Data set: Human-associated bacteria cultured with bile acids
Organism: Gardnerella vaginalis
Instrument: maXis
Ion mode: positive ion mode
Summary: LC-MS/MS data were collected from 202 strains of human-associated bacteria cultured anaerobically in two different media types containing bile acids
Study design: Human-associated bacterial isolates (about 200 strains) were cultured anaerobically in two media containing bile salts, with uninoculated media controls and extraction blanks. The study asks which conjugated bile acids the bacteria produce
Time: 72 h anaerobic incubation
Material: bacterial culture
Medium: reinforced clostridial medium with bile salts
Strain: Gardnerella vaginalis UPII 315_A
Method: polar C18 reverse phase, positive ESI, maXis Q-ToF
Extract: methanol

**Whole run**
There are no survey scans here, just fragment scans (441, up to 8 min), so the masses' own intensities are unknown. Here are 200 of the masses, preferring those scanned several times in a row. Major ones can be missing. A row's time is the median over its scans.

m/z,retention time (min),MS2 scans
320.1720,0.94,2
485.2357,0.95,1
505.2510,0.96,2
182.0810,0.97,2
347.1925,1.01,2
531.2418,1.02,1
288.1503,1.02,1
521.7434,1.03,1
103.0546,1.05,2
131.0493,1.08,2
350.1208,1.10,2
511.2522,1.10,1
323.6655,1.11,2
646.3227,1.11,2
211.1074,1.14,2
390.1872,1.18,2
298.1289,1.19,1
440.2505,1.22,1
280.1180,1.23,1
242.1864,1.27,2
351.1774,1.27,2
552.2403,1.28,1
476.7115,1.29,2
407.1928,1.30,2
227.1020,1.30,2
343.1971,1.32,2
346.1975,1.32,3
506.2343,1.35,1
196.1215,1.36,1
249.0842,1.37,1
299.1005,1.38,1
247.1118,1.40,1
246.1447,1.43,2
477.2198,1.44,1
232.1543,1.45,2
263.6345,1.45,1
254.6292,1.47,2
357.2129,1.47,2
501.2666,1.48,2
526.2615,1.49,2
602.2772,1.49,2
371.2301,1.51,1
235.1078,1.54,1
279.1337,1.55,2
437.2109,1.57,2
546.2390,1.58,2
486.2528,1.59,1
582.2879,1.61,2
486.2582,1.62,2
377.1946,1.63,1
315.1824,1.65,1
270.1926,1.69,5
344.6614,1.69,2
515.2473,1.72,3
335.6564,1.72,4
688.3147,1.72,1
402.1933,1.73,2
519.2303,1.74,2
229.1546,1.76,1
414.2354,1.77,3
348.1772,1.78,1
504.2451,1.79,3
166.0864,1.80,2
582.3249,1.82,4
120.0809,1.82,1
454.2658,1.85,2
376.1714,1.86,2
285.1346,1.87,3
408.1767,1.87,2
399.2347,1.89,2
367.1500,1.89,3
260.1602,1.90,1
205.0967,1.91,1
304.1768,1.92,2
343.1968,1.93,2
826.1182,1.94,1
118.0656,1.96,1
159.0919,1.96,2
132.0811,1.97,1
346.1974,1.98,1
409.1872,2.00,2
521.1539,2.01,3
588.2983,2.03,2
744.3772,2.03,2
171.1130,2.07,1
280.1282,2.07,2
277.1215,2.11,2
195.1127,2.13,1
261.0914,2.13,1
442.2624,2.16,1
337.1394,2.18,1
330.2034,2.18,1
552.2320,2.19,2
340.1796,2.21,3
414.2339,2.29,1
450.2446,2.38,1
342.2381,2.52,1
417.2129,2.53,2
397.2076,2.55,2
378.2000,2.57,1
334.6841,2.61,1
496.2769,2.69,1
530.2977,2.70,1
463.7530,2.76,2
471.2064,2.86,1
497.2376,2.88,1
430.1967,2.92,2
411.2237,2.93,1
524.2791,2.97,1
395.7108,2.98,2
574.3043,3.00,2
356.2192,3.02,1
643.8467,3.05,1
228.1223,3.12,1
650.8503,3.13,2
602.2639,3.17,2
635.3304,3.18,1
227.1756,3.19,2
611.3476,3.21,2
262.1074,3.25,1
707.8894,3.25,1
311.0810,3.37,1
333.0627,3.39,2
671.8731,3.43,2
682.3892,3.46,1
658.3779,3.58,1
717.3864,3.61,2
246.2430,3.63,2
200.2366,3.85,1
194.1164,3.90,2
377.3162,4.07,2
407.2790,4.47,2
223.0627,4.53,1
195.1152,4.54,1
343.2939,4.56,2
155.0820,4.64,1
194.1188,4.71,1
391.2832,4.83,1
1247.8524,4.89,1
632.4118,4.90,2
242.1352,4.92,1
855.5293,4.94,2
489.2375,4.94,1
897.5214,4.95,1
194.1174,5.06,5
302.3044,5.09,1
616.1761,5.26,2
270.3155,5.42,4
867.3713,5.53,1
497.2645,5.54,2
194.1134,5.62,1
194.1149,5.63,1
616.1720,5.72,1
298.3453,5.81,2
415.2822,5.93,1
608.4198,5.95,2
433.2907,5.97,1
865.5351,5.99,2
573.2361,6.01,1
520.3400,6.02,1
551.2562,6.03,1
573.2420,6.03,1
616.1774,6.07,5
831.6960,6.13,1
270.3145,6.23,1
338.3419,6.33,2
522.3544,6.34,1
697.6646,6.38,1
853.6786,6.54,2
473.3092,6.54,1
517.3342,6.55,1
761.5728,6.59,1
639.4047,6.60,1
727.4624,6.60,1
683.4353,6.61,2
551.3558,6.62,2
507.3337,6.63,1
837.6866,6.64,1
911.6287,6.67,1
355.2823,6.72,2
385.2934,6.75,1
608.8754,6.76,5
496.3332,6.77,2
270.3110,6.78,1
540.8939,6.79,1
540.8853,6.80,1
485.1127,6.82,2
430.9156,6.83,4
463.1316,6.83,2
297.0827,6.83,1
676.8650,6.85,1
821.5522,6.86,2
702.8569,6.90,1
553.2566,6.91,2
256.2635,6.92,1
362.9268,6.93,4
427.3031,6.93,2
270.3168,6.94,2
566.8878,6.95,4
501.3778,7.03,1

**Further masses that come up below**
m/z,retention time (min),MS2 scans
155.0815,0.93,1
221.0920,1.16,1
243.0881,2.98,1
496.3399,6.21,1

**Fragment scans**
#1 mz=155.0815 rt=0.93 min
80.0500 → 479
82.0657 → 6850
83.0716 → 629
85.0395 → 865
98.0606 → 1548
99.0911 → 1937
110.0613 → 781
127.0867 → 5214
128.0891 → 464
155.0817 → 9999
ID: Neutral losses: CO to 127.0867, CH3NO to 110.0613. Likely Cyclo-prolylglycine, O=C1NCC(=O)N2CCCC12 or a close isomer (C7H10N2O2, [M+H]+). Likely class: Carboxylic acids and derivatives.

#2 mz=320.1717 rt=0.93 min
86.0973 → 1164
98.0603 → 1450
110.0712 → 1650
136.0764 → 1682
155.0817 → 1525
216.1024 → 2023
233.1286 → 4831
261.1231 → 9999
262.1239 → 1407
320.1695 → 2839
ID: Tentatively N=C(N)NCCCC1NC(=O)C(Cc2ccc(O)cc2)NC1=O or a related isomer (C15H21N5O3, [M+H]+).

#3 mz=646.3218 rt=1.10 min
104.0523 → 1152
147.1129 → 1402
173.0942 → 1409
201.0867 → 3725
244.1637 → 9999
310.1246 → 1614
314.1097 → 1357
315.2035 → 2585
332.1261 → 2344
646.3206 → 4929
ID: Tentatively CSCCC(NC(=O)C(C)NC(=O)C(N)CCC(=O)O)C(=O)NC(C)C(=O)N1CCCC1C(=O)NC(CCCCN)C(=O)O or a related isomer (C27H47N7O9S, [M+H]+).

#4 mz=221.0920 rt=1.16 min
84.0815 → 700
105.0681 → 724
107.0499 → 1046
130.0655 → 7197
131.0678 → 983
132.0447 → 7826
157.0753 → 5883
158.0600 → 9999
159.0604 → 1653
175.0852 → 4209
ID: Neutral losses: CH2O2 + H2O to 157.0753. [M+H]+ of C11H12N2O3; best candidate, uncertain: Oxindolylalanine, NC(CC1C(=O)Nc2ccccc21)C(=O)O.
Ranked candidates for C11H12N2O3 [M+H]+:
Oxindolylalanine, NC(CC1C(=O)Nc2ccccc21)C(=O)O 0.53
none of these 0.47

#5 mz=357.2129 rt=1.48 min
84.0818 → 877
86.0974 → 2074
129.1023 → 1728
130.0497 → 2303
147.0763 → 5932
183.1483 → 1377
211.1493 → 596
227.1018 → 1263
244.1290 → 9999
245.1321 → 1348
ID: Tentatively Ile-Pro-Gln, CCC(C)C(N)C(=O)N1CCCC1C(=O)NC(CCC(N)=O)C(=O)O or a related isomer (C16H28N4O5, [M+H]+).
Ranked candidates for C16H28N4O5 [M+H]+:
Ile-Pro-Gln, CCC(C)C(N)C(=O)N1CCCC1C(=O)NC(CCC(N)=O)C(=O)O 0.38
Leu-Pro-Gln, CC(C)CC(N)C(=O)N1CCCC1C(=O)NC(CCC(N)=O)C(=O)O 0.20
none of these 0.42

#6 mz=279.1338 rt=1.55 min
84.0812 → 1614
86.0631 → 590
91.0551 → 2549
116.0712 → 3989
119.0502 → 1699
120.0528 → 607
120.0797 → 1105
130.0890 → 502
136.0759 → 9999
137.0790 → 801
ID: Level 3: C14H18N2O4 | [M+H]+ | tyrosyl-proline or isomer | NC(Cc1ccc(O)cc1)C(=O)N1CCCC1C(=O)O

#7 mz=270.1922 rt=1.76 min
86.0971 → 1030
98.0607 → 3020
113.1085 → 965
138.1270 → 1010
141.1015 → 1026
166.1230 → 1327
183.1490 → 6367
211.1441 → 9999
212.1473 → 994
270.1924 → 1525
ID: Likely formula C12H23N5O2 ([M+H]+, ion C12H24N5O2+). Likely class: Carboxylic acids and derivatives.
Ranked candidates for C12H23N5O2 [M+H]+:
cyclo(L-Leu-Arg), CC(C)CC1NC(=O)C(CCCNC(=N)N)NC1=O 0.44
CCC(C)C1NC(=O)C(CCCNC(=N)N)NC1=O (in silico) 0.07
none of these 0.49

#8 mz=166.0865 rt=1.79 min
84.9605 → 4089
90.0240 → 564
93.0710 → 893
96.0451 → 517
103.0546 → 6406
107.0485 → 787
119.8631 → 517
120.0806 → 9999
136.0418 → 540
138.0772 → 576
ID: Neutral losses: CH2O2 to 120.0806. Likely Phenylalanine, NC(Cc1ccccc1)C(=O)O (C9H11NO2, [M+H]+).
Ranked candidates for C9H11NO2 [M+H]+:
Phenylalanine, NC(Cc1ccccc1)C(=O)O 0.87
none of these 0.13

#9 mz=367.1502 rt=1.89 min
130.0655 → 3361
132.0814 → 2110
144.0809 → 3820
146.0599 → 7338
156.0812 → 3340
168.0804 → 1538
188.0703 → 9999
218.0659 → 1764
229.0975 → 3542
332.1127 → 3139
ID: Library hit: 1-beta-D-Glucopyranosyl-L-tryptophan; C17H22N2O7; [M+H]+; NC(Cc1cn(C2OC(CO)C(O)C(O)C2O)c2ccccc12)C(=O)O.

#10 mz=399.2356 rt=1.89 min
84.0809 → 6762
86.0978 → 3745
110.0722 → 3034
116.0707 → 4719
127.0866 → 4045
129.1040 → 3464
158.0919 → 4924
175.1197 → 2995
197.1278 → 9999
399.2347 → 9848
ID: Tentatively Pyroglutamylisoleucylarginine, CCC(C)C(NC(=O)C1CCC(=O)N1)C(=O)NC(CCCN=C(N)N)C(=O)O or a related isomer (C17H30N6O5, [M+H]+). This scan alone may not settle the call.
Ranked candidates for C17H30N6O5 [M+H]+:
Pyroglutamylisoleucylarginine, CCC(C)C(NC(=O)C1CCC(=O)N1)C(=O)NC(CCCN=C(N)N)C(=O)O 0.12
CC(C)CC(NC(=O)C1CCC(=O)N1)C(=O)NC(CCCN=C(N)N)C(=O)O 0.08
none of these 0.80

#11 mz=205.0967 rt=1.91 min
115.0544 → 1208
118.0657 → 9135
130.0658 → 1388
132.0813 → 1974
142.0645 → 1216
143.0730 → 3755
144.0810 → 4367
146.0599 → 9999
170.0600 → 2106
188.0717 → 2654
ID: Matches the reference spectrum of Tryptophan. Formula C11H12N2O2, ion [M+H]+, structure NC(Cc1c[nH]c2ccccc12)C(=O)O.

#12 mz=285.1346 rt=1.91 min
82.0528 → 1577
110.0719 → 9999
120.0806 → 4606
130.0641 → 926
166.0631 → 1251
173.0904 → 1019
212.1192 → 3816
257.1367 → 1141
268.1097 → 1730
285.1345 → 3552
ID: Tentatively CYCLO(-HIS-PHE), O=C1NC(Cc2cnc[nH]2)C(=O)NC1Cc1ccccc1 or a related isomer (C15H16N4O2, [M+H]+). Likely class: Carboxylic acids and derivatives.

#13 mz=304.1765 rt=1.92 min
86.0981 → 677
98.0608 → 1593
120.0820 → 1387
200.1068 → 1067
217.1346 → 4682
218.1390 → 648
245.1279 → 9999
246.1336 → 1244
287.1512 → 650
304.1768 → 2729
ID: Likely N=C(N)NCCCC1NC(=O)C(Cc2ccccc2)NC1=O or a close isomer (C15H21N5O2, [M+H]+).

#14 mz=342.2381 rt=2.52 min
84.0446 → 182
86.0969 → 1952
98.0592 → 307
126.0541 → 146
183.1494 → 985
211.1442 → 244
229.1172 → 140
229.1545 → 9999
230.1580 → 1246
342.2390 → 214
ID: [M+H]+, C17H31N3O4, CCC(C)C(N)C(=O)N1CCCC1C(=O)NC(C(=O)O)C(C)CC, diprotin A [level 2] A positional isomer or stereoisomer could give the same spectrum.

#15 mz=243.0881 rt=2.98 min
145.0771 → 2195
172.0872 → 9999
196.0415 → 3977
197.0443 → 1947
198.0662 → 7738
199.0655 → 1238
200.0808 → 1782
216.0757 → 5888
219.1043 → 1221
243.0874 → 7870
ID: Neutral losses: CH3NO to 198.0662. [M+H]+ of C12H10N4O2; best candidate, uncertain: lumichrome, Cc1cc2nc3[nH]c(=O)[nH]c(=O)c3nc2cc1C.
Ranked candidates for C12H10N4O2 [M+H]+:
lumichrome, Cc1cc2nc3[nH]c(=O)[nH]c(=O)c3nc2cc1C 0.56
none of these 0.44

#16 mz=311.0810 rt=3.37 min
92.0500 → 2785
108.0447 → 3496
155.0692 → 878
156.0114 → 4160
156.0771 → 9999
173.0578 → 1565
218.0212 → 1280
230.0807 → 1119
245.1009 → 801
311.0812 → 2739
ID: [M+H]+, C12H14N4O4S, COc1cc(NS(=O)(=O)c2ccc(N)cc2)nc(OC)n1, Sulfadimethoxine [level 2] The isomer Sulfadoxine (COc1ncnc(NS(=O)(=O)c2ccc(N)cc2)c1OC) fits about as well.

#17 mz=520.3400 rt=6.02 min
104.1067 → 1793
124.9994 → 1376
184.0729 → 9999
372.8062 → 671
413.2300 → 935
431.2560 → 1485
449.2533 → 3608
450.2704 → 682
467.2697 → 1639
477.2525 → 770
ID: lysophosphatidylcholine; LPC 18:2; C26H50NO7P; [M+H]+.

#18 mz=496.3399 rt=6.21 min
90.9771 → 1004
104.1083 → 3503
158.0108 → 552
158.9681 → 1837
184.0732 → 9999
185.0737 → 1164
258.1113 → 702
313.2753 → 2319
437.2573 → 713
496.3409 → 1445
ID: Lipid: LPC 16:0 (C24H50NO7P, [M+H]+). Branching and the place of the chain on the backbone are not determined.

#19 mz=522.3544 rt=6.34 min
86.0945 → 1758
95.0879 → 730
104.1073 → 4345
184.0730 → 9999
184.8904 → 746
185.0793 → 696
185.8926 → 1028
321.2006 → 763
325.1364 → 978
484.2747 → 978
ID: Level 3: LPC 18:1 | C26H52NO7P | [M+H]+.

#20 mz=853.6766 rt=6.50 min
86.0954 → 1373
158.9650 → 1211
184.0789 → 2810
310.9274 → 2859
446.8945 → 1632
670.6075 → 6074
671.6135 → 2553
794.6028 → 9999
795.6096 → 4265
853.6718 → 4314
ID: Neutral losses: C3H9N to 794.6028. Likely the lipid SM 42:1;O3 (C47H95N2O7P, [M+Na]+).

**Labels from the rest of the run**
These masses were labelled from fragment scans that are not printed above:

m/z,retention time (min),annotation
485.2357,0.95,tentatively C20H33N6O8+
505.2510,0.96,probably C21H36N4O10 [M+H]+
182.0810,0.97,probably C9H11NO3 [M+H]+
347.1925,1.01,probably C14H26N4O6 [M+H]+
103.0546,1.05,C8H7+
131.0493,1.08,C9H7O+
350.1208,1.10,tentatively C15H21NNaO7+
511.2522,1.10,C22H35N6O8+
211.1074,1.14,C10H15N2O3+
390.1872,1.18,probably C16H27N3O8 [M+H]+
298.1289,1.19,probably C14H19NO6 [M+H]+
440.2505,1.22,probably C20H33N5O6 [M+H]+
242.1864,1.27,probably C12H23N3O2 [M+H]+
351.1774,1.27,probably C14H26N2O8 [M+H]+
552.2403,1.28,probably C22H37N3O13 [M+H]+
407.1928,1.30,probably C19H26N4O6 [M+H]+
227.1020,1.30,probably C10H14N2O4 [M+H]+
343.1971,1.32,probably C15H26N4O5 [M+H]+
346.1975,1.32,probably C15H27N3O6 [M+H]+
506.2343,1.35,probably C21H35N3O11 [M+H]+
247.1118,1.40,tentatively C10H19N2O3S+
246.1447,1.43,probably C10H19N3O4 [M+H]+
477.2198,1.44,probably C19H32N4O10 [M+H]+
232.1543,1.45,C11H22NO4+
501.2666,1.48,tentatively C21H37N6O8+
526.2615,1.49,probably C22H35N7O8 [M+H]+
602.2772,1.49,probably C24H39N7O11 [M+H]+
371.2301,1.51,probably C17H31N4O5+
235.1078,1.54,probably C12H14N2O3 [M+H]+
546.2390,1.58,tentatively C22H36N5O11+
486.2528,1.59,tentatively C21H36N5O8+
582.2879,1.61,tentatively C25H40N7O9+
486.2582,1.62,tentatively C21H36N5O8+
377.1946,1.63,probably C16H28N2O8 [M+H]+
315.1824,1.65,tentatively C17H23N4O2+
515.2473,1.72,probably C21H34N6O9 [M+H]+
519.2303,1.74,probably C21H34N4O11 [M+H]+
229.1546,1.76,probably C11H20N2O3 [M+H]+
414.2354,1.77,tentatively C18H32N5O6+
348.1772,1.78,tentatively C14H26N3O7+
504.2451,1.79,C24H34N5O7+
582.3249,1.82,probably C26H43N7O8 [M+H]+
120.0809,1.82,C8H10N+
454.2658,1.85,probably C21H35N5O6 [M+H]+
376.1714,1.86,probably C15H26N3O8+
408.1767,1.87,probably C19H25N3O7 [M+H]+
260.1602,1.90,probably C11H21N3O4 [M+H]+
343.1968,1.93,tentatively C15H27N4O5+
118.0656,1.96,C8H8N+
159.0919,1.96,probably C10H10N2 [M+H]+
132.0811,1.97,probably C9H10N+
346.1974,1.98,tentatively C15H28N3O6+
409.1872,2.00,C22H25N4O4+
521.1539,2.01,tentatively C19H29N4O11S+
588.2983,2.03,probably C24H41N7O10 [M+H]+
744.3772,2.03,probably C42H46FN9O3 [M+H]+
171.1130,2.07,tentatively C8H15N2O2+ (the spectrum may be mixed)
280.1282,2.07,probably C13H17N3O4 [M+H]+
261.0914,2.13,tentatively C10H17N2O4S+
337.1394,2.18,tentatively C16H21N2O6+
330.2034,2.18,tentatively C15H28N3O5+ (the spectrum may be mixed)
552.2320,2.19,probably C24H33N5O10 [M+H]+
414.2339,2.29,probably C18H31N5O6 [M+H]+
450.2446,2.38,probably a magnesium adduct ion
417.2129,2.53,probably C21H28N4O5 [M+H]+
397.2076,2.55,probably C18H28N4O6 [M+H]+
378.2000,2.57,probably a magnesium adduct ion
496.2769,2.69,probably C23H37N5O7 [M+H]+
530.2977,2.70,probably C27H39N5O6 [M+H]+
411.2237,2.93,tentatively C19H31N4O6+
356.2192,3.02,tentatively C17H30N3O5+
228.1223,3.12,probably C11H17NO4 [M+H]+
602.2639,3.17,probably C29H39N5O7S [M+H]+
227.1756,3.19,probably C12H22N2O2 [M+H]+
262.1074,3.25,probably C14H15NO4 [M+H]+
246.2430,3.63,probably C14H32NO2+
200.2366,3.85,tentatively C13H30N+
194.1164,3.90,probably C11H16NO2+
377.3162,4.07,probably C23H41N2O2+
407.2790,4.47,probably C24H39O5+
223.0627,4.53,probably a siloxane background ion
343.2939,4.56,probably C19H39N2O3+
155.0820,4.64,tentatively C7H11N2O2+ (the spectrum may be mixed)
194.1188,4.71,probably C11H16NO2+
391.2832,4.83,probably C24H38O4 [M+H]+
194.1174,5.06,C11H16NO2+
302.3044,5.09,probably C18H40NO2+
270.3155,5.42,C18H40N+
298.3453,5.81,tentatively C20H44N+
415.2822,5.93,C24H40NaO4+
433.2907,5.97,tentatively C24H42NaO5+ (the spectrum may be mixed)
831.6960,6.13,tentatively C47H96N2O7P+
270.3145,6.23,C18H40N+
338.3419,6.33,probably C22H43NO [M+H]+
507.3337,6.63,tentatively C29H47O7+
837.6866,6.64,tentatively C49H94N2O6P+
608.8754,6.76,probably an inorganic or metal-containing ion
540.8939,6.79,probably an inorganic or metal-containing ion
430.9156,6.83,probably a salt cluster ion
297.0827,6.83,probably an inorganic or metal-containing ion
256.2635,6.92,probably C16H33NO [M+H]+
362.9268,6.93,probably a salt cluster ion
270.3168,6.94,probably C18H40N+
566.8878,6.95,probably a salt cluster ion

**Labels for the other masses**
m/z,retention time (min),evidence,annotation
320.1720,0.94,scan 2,"tentatively N=C(N)NCCCC1NC(=O)C(Cc2ccc(O)cc2)NC1=O or an isomer, C15H21N5O3 [M+H]+"
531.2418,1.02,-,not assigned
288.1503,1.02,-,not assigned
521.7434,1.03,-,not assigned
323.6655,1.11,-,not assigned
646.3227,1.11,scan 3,"tentatively CSCCC(NC(=O)C(C)NC(=O)C(N)CCC(=O)O)C(=O)NC(C)C(=O)N1CCCC1C(=O)NC(CCCCN)C(=O)O or an isomer, C27H47N7O9S [M+H]+"
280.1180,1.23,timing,probably [M+H-H2O]+ of the molecule that gives 298.1289 (C14H19NO6)
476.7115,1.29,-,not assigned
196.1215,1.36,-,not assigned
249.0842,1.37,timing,probably [M+Na]+ of the molecule that gives 227.1020 (C10H14N2O4)
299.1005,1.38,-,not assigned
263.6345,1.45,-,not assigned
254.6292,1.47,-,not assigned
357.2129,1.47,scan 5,"tentatively Ile-Pro-Gln or an isomer, C16H28N4O5 [M+H]+"
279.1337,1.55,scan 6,"tentatively tyrosyl-proline or an isomer, C14H18N2O4 [M+H]+"
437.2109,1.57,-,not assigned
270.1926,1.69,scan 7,probably C12H23N5O2 [M+H]+
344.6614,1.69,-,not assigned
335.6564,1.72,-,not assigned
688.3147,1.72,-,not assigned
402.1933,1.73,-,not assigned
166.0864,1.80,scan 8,"likely Phenylalanine, C9H11NO2 [M+H]+"
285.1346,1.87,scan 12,"tentatively CYCLO(-HIS-PHE) or an isomer, C15H16N4O2 [M+H]+"
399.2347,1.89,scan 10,"tentatively Pyroglutamylisoleucylarginine or an isomer, C17H30N6O5 [M+H]+"
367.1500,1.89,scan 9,"putatively 1-beta-D-Glucopyranosyl-L-tryptophan, C17H22N2O7 [M+H]+"
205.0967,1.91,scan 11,"putatively Tryptophan, C11H12N2O2 [M+H]+"
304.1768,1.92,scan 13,"likely N=C(N)NCCCC1NC(=O)C(Cc2ccccc2)NC1=O or an isomer, C15H21N5O2 [M+H]+"
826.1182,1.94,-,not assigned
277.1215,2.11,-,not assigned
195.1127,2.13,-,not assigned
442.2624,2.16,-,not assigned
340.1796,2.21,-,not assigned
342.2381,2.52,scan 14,"putatively diprotin A or an isomer, C17H31N3O4 [M+H]+"
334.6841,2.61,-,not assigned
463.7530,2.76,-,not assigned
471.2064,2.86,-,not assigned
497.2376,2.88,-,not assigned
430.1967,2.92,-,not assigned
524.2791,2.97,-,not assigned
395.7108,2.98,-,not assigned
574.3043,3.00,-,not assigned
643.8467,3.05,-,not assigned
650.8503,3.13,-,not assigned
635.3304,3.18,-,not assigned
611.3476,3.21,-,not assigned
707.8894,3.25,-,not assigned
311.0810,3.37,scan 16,"putatively Sulfadimethoxine or an isomer, C12H14N4O4S [M+H]+, often an added standard"
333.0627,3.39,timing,"probably [M+Na]+ of the molecule that gives 311.0810 (putatively Sulfadimethoxine or an isomer), often an added standard"
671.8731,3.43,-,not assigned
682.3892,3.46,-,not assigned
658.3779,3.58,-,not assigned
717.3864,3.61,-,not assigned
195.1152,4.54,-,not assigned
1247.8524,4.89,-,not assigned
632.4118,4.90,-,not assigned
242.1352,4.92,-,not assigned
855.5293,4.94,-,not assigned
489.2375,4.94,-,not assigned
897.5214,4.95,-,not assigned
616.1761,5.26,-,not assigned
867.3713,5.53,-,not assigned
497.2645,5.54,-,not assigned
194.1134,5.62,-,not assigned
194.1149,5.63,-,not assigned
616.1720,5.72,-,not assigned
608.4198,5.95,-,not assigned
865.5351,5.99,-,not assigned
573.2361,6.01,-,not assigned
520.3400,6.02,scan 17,"LPC 18:2, C26H50NO7P [M+H]+"
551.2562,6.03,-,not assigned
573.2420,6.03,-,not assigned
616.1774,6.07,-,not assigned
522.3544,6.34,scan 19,"LPC 18:1, C26H52NO7P [M+H]+"
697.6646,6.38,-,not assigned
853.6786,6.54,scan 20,"likely SM 42:1;O3, C47H95N2O7P [M+Na]+"
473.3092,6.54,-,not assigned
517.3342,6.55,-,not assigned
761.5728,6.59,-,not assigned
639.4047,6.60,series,"probably a PEG-type polymer or detergent, in a series 44.026 Da apart in neutral mass"
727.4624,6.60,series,"probably a PEG-type polymer or detergent, in a series 44.026 Da apart in neutral mass"
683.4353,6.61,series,"probably a PEG-type polymer or detergent, in a series 44.026 Da apart in neutral mass"
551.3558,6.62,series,"probably a PEG-type polymer or detergent, in a series 44.026 Da apart in neutral mass"
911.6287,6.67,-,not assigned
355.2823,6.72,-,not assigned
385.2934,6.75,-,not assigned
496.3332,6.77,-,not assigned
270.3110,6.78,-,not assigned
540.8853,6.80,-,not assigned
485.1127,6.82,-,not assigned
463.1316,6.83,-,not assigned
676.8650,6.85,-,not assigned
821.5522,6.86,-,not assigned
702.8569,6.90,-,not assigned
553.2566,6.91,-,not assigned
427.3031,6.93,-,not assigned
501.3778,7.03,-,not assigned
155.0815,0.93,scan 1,"likely Cyclo-prolylglycine or an isomer, C7H10N2O2 [M+H]+"
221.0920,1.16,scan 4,"tentatively Oxindolylalanine, C11H12N2O3 [M+H]+"
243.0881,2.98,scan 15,"tentatively lumichrome, C12H10N4O2 [M+H]+"
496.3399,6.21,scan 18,"LPC 16:0, C24H50NO7P [M+H]+"

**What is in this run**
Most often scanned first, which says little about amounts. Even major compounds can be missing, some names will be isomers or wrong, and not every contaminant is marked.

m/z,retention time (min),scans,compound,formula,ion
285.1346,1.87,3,tentatively CYCLO(-HIS-PHE) or an isomer,C15H16N4O2,[M+H]+
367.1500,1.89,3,putatively 1-beta-D-Glucopyranosyl-L-tryptophan,C17H22N2O7,[M+H]+
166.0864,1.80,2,likely Phenylalanine,C9H11NO2,[M+H]+
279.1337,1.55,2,tentatively tyrosyl-proline or an isomer,C14H18N2O4,[M+H]+
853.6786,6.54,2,likely SM 42:1;O3,C47H95N2O7P,[M+Na]+
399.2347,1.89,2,tentatively Pyroglutamylisoleucylarginine or an isomer,C17H30N6O5,[M+H]+
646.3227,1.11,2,tentatively CSCCC(NC(=O)C(C)NC(=O)C(N)CCC(=O)O)C(=O)NC(C)C(=O)N1CCCC1C(=O)NC(CCCCN)C(=O)O or an isomer,C27H47N7O9S,[M+H]+
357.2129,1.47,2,tentatively Ile-Pro-Gln or an isomer,C16H28N4O5,[M+H]+
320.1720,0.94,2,tentatively N=C(N)NCCCC1NC(=O)C(Cc2ccc(O)cc2)NC1=O or an isomer,C15H21N5O3,[M+H]+
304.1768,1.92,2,likely N=C(N)NCCCC1NC(=O)C(Cc2ccccc2)NC1=O or an isomer,C15H21N5O2,[M+H]+
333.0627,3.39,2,"putatively Sulfadimethoxine or an isomer, often an added standard",C12H14N4O4S,probably [M+Na]+
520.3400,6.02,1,LPC 18:2,C26H50NO7P,[M+H]+
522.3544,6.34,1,LPC 18:1,C26H52NO7P,[M+H]+
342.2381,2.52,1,putatively diprotin A or an isomer,C17H31N3O4,[M+H]+
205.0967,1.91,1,putatively Tryptophan,C11H12N2O2,[M+H]+
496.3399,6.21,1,LPC 16:0,C24H50NO7P,[M+H]+
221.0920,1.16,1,tentatively Oxindolylalanine,C11H12N2O3,[M+H]+
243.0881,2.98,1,tentatively lumichrome,C12H10N4O2,[M+H]+
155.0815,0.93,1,likely Cyclo-prolylglycine or an isomer,C7H10N2O2,[M+H]+